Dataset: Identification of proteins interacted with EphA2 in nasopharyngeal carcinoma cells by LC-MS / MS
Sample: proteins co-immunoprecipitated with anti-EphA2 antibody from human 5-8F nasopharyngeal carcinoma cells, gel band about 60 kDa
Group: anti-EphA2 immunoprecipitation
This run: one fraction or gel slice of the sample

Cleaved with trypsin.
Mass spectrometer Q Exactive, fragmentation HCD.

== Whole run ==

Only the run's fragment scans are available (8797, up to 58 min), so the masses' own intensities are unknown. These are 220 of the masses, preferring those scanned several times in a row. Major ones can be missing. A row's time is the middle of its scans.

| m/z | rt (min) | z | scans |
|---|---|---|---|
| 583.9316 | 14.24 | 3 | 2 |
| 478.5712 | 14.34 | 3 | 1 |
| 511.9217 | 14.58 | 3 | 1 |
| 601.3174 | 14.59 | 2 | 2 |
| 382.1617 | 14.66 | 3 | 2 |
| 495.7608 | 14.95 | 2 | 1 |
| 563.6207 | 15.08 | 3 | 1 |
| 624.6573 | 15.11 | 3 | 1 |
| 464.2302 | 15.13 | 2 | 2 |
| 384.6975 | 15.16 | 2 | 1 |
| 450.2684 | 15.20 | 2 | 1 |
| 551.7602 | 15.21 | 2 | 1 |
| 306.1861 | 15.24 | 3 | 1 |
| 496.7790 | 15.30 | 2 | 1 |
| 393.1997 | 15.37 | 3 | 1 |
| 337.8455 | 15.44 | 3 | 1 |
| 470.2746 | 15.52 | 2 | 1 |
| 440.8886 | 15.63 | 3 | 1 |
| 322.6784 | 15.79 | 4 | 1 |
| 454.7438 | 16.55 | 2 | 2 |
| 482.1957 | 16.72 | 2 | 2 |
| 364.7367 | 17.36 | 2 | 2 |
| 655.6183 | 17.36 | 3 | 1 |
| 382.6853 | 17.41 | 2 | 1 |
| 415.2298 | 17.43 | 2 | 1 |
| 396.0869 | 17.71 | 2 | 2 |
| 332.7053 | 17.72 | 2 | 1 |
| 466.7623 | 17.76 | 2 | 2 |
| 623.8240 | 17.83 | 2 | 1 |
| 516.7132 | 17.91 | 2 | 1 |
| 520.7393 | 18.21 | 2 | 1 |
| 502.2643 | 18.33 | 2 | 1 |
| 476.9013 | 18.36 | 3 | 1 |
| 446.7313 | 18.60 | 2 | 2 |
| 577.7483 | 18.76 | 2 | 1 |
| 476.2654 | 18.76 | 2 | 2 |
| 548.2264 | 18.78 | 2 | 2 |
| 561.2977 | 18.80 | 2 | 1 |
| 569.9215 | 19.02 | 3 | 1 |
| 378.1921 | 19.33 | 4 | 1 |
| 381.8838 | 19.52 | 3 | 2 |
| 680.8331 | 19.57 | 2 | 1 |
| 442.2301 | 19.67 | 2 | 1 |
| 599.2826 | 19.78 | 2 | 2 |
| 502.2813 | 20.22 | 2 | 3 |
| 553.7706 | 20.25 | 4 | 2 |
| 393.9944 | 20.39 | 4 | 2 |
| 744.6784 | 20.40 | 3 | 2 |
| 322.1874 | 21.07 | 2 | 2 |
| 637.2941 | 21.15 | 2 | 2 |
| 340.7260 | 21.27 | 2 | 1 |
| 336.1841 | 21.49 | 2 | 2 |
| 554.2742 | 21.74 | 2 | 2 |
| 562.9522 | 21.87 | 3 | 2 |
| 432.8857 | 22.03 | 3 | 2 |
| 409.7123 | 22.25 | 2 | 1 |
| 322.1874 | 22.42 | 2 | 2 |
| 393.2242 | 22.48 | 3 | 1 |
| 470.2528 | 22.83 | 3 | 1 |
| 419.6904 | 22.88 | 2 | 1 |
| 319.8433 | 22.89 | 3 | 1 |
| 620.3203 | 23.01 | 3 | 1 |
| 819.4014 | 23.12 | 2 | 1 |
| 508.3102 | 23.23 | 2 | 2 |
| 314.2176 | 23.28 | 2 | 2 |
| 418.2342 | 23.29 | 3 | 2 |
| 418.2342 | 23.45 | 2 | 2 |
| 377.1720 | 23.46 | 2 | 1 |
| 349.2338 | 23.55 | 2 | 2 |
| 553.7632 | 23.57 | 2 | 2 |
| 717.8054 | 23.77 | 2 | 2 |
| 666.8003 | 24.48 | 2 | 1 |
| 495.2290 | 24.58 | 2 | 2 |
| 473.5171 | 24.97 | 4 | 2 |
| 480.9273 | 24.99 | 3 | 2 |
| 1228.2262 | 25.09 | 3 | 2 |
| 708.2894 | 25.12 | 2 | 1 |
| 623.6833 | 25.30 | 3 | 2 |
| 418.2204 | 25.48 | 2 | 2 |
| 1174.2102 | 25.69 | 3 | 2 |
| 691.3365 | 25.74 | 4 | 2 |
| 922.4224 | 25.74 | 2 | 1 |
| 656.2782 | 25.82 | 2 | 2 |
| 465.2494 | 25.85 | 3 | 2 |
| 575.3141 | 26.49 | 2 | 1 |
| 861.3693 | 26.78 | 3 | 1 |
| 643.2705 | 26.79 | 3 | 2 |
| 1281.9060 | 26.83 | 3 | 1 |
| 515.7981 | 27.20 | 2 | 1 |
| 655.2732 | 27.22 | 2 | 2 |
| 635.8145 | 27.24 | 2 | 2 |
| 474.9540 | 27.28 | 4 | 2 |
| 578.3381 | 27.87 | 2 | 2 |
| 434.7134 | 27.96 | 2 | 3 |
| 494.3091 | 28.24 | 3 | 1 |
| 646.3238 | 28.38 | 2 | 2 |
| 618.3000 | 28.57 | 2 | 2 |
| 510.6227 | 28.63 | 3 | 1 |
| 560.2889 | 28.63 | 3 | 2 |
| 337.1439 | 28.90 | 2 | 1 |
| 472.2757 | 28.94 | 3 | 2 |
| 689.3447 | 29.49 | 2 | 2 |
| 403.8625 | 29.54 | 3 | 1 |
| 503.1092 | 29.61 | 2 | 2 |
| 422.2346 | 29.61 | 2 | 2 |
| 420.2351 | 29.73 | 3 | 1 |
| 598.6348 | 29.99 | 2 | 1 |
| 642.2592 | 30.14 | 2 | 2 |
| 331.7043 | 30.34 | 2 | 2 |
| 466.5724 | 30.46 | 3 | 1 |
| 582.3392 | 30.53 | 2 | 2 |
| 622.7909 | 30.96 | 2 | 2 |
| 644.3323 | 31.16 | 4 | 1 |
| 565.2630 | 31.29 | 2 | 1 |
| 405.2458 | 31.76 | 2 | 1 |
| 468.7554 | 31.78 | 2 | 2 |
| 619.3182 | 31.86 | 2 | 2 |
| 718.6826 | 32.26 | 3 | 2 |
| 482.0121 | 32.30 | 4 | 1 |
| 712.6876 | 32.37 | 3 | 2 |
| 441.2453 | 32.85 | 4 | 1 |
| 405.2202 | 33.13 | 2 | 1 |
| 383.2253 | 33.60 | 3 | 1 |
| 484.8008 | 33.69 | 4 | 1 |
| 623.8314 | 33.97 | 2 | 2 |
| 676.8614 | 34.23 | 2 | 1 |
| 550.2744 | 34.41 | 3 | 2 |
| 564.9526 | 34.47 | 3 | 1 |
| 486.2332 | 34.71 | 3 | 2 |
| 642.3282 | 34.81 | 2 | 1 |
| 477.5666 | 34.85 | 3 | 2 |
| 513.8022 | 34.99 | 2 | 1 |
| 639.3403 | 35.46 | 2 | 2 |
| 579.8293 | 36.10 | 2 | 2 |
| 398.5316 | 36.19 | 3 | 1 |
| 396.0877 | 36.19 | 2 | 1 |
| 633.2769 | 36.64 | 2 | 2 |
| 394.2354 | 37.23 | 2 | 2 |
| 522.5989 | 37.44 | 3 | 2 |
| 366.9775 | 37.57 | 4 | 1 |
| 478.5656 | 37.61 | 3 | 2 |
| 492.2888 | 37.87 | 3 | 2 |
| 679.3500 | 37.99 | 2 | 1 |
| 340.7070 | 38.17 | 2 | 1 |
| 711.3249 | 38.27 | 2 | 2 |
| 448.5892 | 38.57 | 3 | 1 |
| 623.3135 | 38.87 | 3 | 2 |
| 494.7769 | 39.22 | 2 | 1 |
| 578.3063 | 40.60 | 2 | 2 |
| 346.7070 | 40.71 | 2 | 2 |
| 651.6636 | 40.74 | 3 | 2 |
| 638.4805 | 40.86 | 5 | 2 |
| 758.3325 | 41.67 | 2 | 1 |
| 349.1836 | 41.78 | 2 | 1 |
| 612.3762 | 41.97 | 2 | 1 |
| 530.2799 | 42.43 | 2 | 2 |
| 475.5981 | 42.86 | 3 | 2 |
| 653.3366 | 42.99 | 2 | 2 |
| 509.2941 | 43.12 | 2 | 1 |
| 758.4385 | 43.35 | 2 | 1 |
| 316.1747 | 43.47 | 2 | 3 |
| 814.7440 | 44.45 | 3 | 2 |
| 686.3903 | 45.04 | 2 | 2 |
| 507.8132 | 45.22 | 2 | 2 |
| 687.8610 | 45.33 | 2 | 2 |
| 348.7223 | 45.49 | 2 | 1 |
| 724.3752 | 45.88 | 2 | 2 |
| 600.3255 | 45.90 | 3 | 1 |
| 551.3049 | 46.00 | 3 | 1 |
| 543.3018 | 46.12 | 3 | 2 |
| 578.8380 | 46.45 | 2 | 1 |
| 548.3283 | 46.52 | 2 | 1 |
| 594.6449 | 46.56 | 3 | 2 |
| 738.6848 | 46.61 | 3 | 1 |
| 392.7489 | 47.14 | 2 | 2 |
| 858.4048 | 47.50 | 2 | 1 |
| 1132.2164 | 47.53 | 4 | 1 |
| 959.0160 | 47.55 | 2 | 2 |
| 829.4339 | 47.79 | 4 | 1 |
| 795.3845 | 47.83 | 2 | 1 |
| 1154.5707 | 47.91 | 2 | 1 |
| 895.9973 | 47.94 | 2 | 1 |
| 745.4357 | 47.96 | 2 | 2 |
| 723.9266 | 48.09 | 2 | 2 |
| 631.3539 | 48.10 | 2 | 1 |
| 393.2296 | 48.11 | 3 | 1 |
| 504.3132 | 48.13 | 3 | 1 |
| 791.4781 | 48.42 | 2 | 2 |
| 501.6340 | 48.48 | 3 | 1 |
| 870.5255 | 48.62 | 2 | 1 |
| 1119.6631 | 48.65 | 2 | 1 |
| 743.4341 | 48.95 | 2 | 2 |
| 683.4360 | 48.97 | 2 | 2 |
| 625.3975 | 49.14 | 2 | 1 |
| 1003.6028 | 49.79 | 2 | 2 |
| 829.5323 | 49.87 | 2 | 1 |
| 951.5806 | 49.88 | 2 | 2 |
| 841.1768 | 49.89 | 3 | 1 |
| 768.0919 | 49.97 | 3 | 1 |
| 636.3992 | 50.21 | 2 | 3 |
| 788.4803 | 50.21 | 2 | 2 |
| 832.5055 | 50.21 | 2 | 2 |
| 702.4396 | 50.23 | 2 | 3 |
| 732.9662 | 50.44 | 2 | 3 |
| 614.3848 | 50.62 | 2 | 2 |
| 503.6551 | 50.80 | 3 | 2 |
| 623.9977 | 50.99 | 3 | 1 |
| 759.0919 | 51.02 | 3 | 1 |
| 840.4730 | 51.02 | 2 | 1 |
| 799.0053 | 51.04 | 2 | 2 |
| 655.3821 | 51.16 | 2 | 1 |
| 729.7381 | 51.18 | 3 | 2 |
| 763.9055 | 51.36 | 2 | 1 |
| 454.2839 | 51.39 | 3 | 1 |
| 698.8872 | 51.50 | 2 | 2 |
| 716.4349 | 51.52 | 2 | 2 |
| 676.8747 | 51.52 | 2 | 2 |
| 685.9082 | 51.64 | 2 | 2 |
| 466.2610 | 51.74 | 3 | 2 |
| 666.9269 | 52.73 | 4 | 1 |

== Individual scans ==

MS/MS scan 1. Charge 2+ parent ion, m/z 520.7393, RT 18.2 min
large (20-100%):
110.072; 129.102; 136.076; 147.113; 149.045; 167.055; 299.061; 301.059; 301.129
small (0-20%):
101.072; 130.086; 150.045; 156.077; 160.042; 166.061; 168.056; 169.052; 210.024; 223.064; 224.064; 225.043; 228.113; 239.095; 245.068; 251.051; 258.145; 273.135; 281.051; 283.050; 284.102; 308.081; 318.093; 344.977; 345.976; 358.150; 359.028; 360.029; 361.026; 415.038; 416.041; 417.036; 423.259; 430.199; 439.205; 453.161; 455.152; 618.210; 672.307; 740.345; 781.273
Putative peptide: YHSDDYIK
Match probability: 0.98
Annotation: imm(H) (110.072), y1-H2O (129.102), y1-NH3 (130.086), imm(Y) (136.076), y1 (147.113), a2 (273.135), b2 (301.129), internal-SDD (318.093), y3 (423.259), y7-H2O++ (430.199), y7++ (439.205), internal-HSDD (455.152), b5 (618.210), y6 (740.345), b6 (781.273)

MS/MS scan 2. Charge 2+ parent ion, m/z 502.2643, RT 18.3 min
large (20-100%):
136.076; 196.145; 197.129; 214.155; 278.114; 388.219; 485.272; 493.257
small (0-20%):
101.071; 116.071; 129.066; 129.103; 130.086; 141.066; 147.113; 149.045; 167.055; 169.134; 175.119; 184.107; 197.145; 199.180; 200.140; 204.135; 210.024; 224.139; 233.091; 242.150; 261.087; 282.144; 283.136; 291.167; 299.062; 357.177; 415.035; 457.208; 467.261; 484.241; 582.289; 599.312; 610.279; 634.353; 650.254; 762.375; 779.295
Putative peptide: QIYNPPSGK
Match probability: 0.99
Annotation: a1 (101.071), y1-H2O (129.103), y1-NH3 (130.086), imm(Y) (136.076), y1 (147.113), y2 (204.135), a2 (214.155), b2-H2O (224.139), b2 (242.150), internal-YN (278.114), internal-PPS (282.144), y3 (291.167), y4 (388.219), y5-H2O (467.261), y5 (485.272), p-H2O++ (493.257), y6-NH3 (582.289), y6 (599.312), y7 (762.375)

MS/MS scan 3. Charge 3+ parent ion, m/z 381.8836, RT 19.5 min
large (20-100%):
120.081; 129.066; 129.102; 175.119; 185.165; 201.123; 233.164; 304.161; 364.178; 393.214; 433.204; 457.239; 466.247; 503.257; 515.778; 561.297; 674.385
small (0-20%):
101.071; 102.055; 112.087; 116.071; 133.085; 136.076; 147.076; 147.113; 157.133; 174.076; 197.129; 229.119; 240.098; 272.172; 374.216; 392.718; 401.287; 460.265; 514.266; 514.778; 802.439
Putative peptide: LVEQLKEER
Match probability: 0.99
Annotation: imm(Q) (101.071), imm(E) (102.055), imm(R-NH3) (112.087), y1 (175.119), a2 (185.165), internal-VE-CO (201.123), internal-VE (229.119), y2 (304.161), y6-H2O++ (392.718), y6-NH3++ (393.214), y3 (433.204), y7-H2O++ (457.239), y7++ (466.247), y8++ (515.778), y4 (561.297), y5 (674.385), y6 (802.439)

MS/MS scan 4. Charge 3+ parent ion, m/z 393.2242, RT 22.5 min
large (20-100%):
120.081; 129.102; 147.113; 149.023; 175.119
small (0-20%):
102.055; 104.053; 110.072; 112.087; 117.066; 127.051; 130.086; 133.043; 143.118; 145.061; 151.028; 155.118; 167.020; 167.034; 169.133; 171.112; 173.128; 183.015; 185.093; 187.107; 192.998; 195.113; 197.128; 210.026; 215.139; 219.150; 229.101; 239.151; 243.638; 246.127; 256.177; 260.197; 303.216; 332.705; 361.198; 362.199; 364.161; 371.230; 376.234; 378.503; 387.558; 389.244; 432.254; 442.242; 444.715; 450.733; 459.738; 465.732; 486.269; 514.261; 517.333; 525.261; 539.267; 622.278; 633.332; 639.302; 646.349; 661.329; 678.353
Putative peptide: VREEFKELK
Match probability: 0.99
Annotation: imm(E) (102.055), imm(R-NH3) (112.087), b2-NH3++ (120.081), y1-H2O (129.102), y1-NH3 (130.086), y1 (147.113), b2-NH3 (239.151), b2 (256.177), y2 (260.197), y5++ (332.705), y3-H2O (371.230), y3 (389.244), b7-H2O++ (450.733), b7++ (459.738), a4 (486.269), b4 (514.261), y4 (517.333), a5 (633.332), b5 (661.329)

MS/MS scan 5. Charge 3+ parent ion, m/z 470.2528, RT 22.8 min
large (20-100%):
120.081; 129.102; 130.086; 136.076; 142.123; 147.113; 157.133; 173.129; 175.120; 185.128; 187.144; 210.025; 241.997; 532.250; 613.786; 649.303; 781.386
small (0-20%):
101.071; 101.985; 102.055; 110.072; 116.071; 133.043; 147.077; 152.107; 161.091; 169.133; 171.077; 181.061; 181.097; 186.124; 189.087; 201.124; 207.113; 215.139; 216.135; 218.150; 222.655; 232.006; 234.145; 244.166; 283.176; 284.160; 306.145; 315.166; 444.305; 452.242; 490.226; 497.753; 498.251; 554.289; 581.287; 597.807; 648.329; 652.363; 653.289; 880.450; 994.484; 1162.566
Putative peptide: LTSLNVKYNNDK
Match probability: 0.99
Annotation: y1-H2O (129.102), y1-NH3 (130.086), imm(Y) (136.076), y1 (147.113), a2 (187.144), b2 (215.139), b3-H2O (284.160), internal-SLN (315.166), y4 (490.226), y8++ (497.753), y8++ isotope (498.251), y9++ (554.289), y10++ (597.807), y11++ (648.329), y5 (653.289), y6 (781.386), y7 (880.450), y8 (994.484)

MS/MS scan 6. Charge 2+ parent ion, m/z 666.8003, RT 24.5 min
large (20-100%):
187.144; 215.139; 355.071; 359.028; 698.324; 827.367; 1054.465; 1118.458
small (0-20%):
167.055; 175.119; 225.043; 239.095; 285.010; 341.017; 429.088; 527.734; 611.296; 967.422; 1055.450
Putative peptide: TLSGM[Oxidation]ESYC[Propionamide]VR
Match probability: 0.70
Annotation: y1 (175.119), a2 (187.144), b2 (215.139), y4 (611.296), y5 (698.324), y6 (827.367), y8-CH4SO (967.422), y9-CH4SO (1054.465), y9 (1118.458)

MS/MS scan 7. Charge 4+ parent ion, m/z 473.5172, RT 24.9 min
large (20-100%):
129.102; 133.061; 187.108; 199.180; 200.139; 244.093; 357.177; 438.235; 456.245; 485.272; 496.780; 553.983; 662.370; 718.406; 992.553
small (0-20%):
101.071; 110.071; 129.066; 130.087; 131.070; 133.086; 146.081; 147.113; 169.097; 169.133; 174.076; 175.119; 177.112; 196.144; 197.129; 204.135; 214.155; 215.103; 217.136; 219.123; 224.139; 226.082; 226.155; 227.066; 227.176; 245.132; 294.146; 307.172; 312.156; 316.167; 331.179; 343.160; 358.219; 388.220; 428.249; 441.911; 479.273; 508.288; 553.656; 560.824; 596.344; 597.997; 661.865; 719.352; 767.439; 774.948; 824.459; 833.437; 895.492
Putative peptide: VDQIIMAKPAGGPKPPSGK
Match probability: 0.99
Annotation: imm(Q) (101.071), y1-H2O (129.102), y1-NH3 (130.087), y1 (147.113), a2 (187.108), y2 (204.135), b2 (215.103), internal-IMA (316.167), internal-MAK (331.179), b3 (343.160), internal-DQI (357.177), y4 (388.220), a4 (428.249), b4-H2O (438.235), b4 (456.245), y15+++ (479.273), y5 (485.272), y11++ (496.780), internal-PAGGPK (508.288), y12++ (560.824), y13++ (596.344), y18+++ (597.997), y14++ (661.865), y14++ isotope (662.370), y15++ (718.406), y8 (767.439), y16++ (774.948), y9 (824.459), y10 (895.492), y11 (992.553)

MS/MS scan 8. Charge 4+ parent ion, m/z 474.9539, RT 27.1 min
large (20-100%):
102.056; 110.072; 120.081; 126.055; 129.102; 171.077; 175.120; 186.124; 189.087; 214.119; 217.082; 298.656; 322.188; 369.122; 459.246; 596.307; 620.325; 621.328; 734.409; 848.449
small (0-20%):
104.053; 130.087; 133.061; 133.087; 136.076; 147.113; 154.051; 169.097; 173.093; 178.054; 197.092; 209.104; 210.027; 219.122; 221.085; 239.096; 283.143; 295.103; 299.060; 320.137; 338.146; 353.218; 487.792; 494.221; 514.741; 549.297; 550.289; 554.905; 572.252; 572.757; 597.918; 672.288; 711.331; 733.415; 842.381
Putative peptide: SEEAHAEDSVMDHHFR
Match probability: 0.99
Annotation: imm(E) (102.056), imm(M) (104.053), imm(H) (110.072), imm(F) (120.081), y1 (175.120), a2 (189.087), internal-AH (209.104), b2 (217.082), y4++ (298.656), internal-EAH-H2O (320.137), y2 (322.188), internal-EAH (338.146), y3 (459.246), y12+++ (494.221), y8++ (514.741), y9++ (572.252), y9++ isotope (572.757), y4 (596.307), y11++ (672.288), y5 (711.331), y6 (842.381)

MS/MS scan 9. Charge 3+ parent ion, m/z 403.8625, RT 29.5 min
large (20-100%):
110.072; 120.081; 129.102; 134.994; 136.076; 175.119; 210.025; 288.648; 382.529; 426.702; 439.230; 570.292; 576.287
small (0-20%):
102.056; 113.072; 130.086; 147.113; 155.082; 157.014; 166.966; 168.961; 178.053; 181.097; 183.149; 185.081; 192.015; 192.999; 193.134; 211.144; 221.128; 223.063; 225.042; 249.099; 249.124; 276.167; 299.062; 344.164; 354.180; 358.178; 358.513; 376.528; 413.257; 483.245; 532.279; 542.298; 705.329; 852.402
Putative peptide: M[Oxidation]PLFEHYTR
Match probability: 0.99
Annotation: imm(E) (102.056), imm(H) (110.072), imm(F) (120.081), imm(Y) (136.076), y1 (175.119), b2-CH4SO (181.097), internal-PL-CO (183.149), internal-PL (211.144), y2 (276.167), y4++ (288.648), y5-H2O++ (344.164), b3 (358.178), p-CH4SO+++ (382.529), y6++ (426.702), y3 (439.230), y7++ (483.245), b5-CH4SO (570.292), y4 (576.287), y5 (705.329), y6 (852.402)

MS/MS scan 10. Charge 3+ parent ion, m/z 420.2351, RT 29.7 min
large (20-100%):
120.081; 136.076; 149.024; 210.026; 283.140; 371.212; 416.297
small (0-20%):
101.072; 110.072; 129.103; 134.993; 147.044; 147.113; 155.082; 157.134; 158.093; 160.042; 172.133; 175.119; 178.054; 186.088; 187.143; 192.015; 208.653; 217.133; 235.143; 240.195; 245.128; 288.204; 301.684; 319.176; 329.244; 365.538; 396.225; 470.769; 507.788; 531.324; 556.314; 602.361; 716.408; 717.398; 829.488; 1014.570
Putative peptide: FPGQLNADLRK
Match probability: 0.99
Annotation: imm(Q) (101.072), imm(F) (120.081), y1-H2O (129.103), y1 (147.113), internal-PG (155.082), internal-GQ-CO (158.093), internal-GQ (186.088), y3++ (208.653), a2 (217.133), b2 (245.128), internal-PGQ (283.140), y5++ (301.684), y10+++ (371.212), internal-PGQL (396.225), y3 (416.297), y8-NH3++ (470.769), y9++ (507.788), y4 (531.324), y10++ (556.314), y5 (602.361), y6 (716.408), y7 (829.488), y9 (1014.570)

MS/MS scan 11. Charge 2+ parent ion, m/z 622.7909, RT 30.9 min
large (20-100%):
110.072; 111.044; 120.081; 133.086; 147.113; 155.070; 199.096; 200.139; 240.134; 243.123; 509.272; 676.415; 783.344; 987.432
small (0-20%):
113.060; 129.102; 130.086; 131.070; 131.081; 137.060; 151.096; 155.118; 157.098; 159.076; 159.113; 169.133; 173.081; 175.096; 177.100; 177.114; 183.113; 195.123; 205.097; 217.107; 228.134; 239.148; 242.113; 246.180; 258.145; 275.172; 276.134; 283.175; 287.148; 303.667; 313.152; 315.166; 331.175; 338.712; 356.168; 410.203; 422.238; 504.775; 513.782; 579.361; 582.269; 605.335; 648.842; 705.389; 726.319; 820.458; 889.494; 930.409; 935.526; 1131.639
Putative peptide: ASVGFGGSC[Carbamidomethyl]FQK
Match probability: 0.99
Annotation: imm(F) (120.081), y1-H2O (129.102), y1-NH3 (130.086), a2 (131.081), y1 (147.113), b2 (159.076), b3-H2O (240.134), b3 (258.145), y2 (275.172), b4 (315.166), y3 (422.238), y4 (582.269), y6 (726.319), y7 (783.344), y8 (930.409), y9 (987.432)

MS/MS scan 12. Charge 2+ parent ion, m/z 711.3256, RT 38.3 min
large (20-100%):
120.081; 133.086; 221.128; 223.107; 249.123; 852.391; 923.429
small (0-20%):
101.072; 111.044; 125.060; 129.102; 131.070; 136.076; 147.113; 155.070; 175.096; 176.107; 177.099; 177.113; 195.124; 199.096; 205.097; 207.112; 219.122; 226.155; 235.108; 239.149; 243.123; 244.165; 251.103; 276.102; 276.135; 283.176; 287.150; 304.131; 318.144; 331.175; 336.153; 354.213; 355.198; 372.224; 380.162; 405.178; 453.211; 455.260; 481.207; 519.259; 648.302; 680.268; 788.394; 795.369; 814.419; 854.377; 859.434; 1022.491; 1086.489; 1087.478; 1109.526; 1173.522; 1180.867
Putative peptide: TFSYAGFEM[Oxidation]QPK
Match probability: 0.99
Annotation: imm(Q) (101.072), imm(F) (120.081), y1-H2O (129.102), imm(Y) (136.076), y1 (147.113), internal-GF (205.097), internal-FS-CO (207.112), a2 (221.128), internal-SY-CO (223.107), y2-H2O (226.155), internal-FS (235.108), y2 (244.165), b2 (249.123), internal-SY (251.103), internal-M[Oxidation]Q (276.102), internal-AGF (276.135), b3-H2O (318.144), b3 (336.153), y3-H2O (354.213), y3-NH3 (355.198), y3 (372.224), internal-AGFE (405.178), y8-H2O++ (453.211), y4-CH4SO (455.260), b4-H2O (481.207), y4 (519.259), y5 (648.302), y7-CH4SO (788.394), y6 (795.369), y7 (852.391), y8-CH4SO (859.434), y8 (923.429), y9-CH4SO (1022.491), y9 (1086.489), y10-CH4SO (1109.526), y10 (1173.522)

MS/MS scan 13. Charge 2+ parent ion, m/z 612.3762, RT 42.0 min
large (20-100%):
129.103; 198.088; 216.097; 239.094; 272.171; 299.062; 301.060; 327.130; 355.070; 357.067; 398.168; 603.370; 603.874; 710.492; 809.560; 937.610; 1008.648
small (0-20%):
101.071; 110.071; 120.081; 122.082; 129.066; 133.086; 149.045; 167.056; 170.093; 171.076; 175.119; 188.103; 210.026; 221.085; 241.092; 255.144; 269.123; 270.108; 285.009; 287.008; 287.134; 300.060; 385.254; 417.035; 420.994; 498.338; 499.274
Putative peptide: QSAGAVVIILPR
Match probability: 0.99
Annotation: a1 (101.071), internal-AG (129.066), y1 (175.119), a2 (188.103), b2-H2O (198.088), b2 (216.097), y2-NH3 (255.144), b3-H2O (269.123), b3-NH3 (270.108), y2 (272.171), b3 (287.134), b4-NH3 (327.130), y3 (385.254), b5-NH3 (398.168), y4 (498.338), p-H2O++ (603.370), p-H2O++ isotope (603.874), y6 (710.492), y7 (809.560), y9 (937.610), y10 (1008.648)

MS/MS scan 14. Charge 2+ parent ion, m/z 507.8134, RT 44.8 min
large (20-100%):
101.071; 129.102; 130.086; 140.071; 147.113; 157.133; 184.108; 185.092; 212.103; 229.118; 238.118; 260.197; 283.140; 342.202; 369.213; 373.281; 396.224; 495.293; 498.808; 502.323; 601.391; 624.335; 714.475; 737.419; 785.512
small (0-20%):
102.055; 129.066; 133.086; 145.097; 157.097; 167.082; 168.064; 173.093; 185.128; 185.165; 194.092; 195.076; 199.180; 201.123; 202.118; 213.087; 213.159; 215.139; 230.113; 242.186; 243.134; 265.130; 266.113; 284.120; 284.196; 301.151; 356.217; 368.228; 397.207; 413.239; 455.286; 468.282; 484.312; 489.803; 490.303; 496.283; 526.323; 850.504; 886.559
Putative peptide: QTALVELLK
Match probability: 0.99
Annotation: a1 (101.071), imm(E) (102.055), y1-H2O (129.102), y1-NH3 (130.086), internal-TA-CO (145.097), y1 (147.113), internal-AL-CO (157.133), internal-TA (173.093), internal-AL (185.128), internal-LV-CO (185.165), internal-VE-CO (201.123), a2 (202.118), b2-H2O (212.103), b2-NH3 (213.087), internal-LV (213.159), internal-EL-CO (215.139), internal-VE (229.118), b2 (230.113), y2-H2O (242.186), internal-EL (243.134), y2 (260.197), b3-H2O (283.140), b3-NH3 (284.120), internal-ALV (284.196), b3 (301.151), internal-LVE (342.202), internal-ELL (356.217), y3 (373.281), b4-H2O (396.224), b4-NH3 (397.207), internal-ALVE (413.239), internal-LVEL (455.286), y4-H2O (484.312), b5-H2O (495.293), p-H2O++ (498.808), y4 (502.323), y5 (601.391), b6-H2O (624.335), y6 (714.475), b7-H2O (737.419), y7 (785.512), b8-H2O (850.504), y8 (886.559)

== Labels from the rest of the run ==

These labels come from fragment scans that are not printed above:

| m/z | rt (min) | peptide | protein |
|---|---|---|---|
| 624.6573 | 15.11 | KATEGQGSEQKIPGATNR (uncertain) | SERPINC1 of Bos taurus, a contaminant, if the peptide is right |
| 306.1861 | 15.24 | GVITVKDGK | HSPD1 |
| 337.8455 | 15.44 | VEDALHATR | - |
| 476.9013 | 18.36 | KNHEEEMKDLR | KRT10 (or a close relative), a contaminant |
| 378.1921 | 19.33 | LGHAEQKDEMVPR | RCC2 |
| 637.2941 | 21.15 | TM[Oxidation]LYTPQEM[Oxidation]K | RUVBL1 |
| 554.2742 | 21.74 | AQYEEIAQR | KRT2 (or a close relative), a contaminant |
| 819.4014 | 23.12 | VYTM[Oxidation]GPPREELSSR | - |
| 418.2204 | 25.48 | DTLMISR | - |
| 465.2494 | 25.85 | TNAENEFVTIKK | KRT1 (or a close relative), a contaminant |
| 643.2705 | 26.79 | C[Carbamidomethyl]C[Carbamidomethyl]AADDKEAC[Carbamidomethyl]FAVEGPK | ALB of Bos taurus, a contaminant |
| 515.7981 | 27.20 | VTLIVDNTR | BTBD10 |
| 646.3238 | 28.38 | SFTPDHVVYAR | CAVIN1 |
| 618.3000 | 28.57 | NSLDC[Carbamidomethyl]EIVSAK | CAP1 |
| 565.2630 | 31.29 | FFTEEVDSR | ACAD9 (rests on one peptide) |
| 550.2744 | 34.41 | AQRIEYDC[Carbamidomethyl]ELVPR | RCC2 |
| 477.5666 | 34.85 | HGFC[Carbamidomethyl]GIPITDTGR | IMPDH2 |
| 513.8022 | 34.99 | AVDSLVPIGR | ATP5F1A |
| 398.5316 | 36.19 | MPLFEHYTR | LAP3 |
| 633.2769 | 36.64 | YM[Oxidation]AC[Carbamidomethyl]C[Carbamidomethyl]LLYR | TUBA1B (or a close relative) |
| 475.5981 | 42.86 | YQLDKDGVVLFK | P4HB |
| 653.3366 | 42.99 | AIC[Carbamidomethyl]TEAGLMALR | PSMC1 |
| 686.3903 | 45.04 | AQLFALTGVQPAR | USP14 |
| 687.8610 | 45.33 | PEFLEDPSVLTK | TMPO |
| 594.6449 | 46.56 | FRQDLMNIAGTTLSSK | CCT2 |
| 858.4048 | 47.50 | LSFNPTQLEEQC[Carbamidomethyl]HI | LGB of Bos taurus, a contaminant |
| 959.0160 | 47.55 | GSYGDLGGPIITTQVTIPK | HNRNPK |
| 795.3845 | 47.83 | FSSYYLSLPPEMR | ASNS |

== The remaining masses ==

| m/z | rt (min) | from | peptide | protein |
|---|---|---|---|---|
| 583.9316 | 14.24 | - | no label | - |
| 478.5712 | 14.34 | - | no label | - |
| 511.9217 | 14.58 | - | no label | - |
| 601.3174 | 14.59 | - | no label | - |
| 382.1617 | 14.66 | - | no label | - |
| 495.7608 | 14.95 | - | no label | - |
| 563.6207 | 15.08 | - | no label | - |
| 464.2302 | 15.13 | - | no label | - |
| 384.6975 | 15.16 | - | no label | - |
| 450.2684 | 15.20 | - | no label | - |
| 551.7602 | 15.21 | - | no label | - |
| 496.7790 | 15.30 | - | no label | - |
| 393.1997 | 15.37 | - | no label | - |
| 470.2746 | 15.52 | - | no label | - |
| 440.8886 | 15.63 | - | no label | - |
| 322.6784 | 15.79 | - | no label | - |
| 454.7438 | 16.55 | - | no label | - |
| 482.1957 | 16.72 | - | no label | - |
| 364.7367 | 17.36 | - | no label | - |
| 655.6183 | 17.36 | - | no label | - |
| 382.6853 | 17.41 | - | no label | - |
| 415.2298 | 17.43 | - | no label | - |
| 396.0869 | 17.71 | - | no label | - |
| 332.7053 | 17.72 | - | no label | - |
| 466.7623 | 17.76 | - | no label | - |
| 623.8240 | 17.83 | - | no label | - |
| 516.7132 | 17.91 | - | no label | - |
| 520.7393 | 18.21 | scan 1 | YHSDDYIK | HDAC1 |
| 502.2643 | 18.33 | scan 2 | QIYNPPSGK | API5 |
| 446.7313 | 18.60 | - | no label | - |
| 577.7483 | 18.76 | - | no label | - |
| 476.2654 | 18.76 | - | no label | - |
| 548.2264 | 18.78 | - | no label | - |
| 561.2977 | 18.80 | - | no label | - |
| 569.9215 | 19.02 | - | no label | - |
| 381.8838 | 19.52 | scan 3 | LVEQLKEER | LUC7L3 |
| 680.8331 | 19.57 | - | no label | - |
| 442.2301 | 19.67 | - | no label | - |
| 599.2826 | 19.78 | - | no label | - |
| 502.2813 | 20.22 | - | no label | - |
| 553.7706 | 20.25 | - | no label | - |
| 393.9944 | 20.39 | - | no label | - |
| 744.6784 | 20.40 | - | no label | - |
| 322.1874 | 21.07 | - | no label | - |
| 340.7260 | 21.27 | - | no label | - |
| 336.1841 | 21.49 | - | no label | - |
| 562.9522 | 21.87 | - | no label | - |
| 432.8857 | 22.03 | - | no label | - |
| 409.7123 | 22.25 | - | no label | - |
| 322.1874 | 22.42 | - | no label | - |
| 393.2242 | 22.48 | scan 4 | VREEFKELK | LMNA |
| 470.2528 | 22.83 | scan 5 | LTSLNVKYNNDK | PTBP1 (or a close relative) |
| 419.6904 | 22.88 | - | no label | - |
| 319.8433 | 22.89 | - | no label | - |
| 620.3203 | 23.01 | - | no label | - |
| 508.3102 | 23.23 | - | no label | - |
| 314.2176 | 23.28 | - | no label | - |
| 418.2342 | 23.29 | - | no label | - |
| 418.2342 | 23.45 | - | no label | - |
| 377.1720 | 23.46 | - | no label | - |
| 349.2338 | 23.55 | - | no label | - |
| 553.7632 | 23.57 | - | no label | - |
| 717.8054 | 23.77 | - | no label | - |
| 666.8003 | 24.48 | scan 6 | TLSGM[Oxidation]ESYC[Propionamide]VR (uncertain) | CCT4, if the peptide is right |
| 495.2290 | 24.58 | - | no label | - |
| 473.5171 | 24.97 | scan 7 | VDQIIMAKPAGGPKPPSGK | CCT8 |
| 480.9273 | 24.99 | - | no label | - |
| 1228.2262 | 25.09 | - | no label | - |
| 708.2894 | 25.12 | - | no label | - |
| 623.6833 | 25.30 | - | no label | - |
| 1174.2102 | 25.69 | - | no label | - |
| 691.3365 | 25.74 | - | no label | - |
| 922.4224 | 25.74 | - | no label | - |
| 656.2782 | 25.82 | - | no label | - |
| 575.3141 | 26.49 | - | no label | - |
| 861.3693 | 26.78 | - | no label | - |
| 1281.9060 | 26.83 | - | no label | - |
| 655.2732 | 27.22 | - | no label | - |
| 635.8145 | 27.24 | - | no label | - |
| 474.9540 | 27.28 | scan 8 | SEEAHAEDSVMDHHFR | SERBP1 |
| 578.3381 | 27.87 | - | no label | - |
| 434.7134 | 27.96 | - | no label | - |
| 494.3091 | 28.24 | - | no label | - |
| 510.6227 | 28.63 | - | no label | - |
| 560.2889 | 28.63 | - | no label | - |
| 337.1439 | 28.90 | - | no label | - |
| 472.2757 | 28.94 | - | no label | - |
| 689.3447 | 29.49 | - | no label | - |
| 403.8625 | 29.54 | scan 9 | M[Oxidation]PLFEHYTR | LAP3 |
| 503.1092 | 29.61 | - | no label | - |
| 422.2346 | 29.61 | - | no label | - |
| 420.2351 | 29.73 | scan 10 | FPGQLNADLRK | TUBB4B (or a close relative) |
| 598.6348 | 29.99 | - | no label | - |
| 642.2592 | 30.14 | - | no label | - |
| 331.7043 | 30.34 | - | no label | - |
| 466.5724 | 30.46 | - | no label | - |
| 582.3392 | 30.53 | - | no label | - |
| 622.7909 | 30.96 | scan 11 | ASVGFGGSC[Carbamidomethyl]FQK | UGDH |
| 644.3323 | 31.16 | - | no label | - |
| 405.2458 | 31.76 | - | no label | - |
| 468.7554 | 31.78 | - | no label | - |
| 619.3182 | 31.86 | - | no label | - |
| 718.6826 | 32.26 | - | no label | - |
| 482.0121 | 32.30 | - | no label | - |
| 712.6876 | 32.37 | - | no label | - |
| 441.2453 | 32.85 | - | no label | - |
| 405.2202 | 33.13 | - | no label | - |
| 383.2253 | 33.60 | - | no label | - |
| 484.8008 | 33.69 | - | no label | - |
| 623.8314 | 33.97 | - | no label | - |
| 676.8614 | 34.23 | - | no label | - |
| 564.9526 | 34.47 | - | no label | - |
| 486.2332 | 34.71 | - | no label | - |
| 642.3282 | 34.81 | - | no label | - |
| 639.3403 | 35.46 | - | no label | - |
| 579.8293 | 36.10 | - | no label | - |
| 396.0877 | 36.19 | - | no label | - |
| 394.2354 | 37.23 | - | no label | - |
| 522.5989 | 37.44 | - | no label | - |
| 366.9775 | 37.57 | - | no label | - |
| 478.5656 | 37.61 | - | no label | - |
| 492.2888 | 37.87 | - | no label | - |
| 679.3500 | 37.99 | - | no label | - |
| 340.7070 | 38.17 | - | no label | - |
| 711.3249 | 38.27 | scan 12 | TFSYAGFEM[Oxidation]QPK | CCT7 |
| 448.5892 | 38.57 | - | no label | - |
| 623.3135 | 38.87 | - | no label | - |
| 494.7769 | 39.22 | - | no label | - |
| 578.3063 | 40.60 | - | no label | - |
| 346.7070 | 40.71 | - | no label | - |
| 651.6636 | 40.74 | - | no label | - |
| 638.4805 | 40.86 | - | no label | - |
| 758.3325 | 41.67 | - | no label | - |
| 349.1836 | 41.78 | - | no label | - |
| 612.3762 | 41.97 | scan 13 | QSAGAVVIILPR | NCLN |
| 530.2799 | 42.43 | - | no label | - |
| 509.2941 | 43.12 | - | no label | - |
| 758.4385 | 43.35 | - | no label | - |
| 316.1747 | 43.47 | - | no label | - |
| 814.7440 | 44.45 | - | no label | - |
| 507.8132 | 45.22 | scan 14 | QTALVELLK | ALB of Bos taurus, a contaminant |
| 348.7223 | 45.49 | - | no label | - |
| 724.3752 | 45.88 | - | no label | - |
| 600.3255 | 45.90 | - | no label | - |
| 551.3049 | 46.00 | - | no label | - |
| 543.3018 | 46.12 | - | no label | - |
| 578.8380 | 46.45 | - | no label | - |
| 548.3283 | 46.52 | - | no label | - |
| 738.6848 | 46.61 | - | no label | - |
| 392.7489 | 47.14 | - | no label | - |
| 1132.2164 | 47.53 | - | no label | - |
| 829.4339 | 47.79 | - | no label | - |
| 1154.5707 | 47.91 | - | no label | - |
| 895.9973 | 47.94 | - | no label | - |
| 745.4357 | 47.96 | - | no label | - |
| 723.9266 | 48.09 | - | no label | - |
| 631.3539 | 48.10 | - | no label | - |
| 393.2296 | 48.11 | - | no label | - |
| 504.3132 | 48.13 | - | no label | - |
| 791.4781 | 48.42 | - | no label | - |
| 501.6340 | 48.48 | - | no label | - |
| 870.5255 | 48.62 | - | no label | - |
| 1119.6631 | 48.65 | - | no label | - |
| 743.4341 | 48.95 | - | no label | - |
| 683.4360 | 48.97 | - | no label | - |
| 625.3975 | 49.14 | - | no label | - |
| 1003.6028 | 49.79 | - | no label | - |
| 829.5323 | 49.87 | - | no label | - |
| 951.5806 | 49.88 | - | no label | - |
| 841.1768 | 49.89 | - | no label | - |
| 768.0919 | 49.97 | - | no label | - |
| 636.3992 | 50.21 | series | likely an ethoxylated polymer, in a series with steps of C2H4O | - |
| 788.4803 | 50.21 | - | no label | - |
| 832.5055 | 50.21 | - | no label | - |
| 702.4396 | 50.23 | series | likely an ethoxylated polymer, in a series with steps of C2H4O | - |
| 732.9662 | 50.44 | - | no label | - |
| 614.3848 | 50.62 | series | likely an ethoxylated polymer, in a series with steps of C2H4O | - |
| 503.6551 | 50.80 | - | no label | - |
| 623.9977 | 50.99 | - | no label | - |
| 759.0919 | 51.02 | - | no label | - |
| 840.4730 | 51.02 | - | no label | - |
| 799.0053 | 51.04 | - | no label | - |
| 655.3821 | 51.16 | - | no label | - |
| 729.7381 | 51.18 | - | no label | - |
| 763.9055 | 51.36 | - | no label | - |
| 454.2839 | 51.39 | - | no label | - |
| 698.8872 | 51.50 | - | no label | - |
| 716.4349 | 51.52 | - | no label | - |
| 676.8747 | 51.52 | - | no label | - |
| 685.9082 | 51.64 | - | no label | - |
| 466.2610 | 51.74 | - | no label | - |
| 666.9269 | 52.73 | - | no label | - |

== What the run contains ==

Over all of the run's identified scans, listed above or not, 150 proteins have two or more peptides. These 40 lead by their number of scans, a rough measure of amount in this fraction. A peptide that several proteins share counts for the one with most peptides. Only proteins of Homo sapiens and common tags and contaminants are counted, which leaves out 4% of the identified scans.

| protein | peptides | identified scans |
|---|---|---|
| Albumin (ALB, P02769, Bos taurus), a common contaminant | 58 | 95 |
| Pyruvate kinase PKM (PKM, P14618) | 27 | 44 |
| 60 kDa heat shock protein, mitochondrial (HSPD1, P10809) | 28 | 37 |
| Keratin, type II cytoskeletal 1 (KRT1, P04264), a common contaminant | 28 | 36 |
| Keratin, type I cytoskeletal 10 (KRT10, P13645), a common contaminant | 24 | 33 |
| T-complex protein 1 subunit delta (CCT4, P50991) | 20 | 32 |
| T-complex protein 1 subunit eta (CCT7, Q99832) | 23 | 31 |
| Protein disulfide-isomerase (P4HB, P07237) | 20 | 30 |
| T-complex protein 1 subunit theta (CCT8, P50990) | 19 | 27 |
| Protein disulfide-isomerase A3 (PDIA3, P30101) | 22 | 26 |
| T-complex protein 1 subunit beta (CCT2, P78371) | 18 | 26 |
| RuvB-like 1 (RUVBL1, Q9Y265) | 21 | 25 |
| Keratin, type I cytoskeletal 9 (KRT9, P35527), a common contaminant | 16 | 24 |
| ATP synthase F(1) complex subunit alpha, mitochondrial (ATP5F1A, P25705) | 18 | 21 |
| T-complex protein 1 subunit epsilon (CCT5, P48643) | 15 | 21 |
| Heat shock cognate 71 kDa protein (HSPA8, P11142) | 16 | 19 |
| 26S proteasome regulatory subunit 4 (PSMC1, P62191) | 16 | 19 |
| Tubulin alpha-1B chain (TUBA1B, P68363) (or a close relative) | 12 | 19 |
| Keratin, type II cytoskeletal 2 epidermal (KRT2, P35908), a common contaminant | 18 | 18 |
| T-complex protein 1 subunit zeta (CCT6A, P40227) | 14 | 18 |
| Heterogeneous nuclear ribonucleoprotein K (HNRNPK, P61978) | 12 | 17 |
| D-3-phosphoglycerate dehydrogenase (PHGDH, O43175) | 14 | 16 |
| Heterogeneous nuclear ribonucleoprotein M (HNRNPM, P52272) | 13 | 16 |
| T-complex protein 1 subunit alpha (TCP1, P17987) | 13 | 16 |
| SERPINE1 mRNA-binding protein 1 (SERBP1, Q8NC51) | 11 | 16 |
| Polypyrimidine tract-binding protein 1 (PTBP1, P26599) | 12 | 15 |
| Inosine-5'-monophosphate dehydrogenase 2 (IMPDH2, P12268) | 11 | 15 |
| Pre-mRNA-processing factor 19 (PRPF19, Q9UMS4) | 10 | 15 |
| RNA-splicing ligase RtcB homolog (RTCB, Q9Y3I0) | 10 | 15 |
| Trypsin (P00761, Sus scrofa), a common contaminant | 4 | 15 |
| Tyrosine--tRNA ligase, cytoplasmic (YARS1, P54577) | 13 | 14 |
| Adenylyl cyclase-associated protein 1 (CAP1, Q01518) | 12 | 13 |
| Keratin, type II cytoskeletal 6A (KRT6A, P02538) (or a close relative), a common contaminant | 11 | 13 |
| Protein RCC2 (RCC2, Q9P258) | 9 | 13 |
| T-complex protein 1 subunit gamma (CCT3, P49368) | 11 | 12 |
| Probable ATP-dependent RNA helicase DDX5 (DDX5, P17844) | 11 | 12 |
| Keratin, type II cytoskeletal 5 (KRT5, P13647), a common contaminant | 10 | 12 |
| Tubulin beta-4B chain (TUBB4B, P68371) | 9 | 11 |
| Calreticulin (CALR, P27797) | 8 | 11 |
| Nucleosome assembly protein 1-like 1 (NAP1L1, P55209) | 7 | 11 |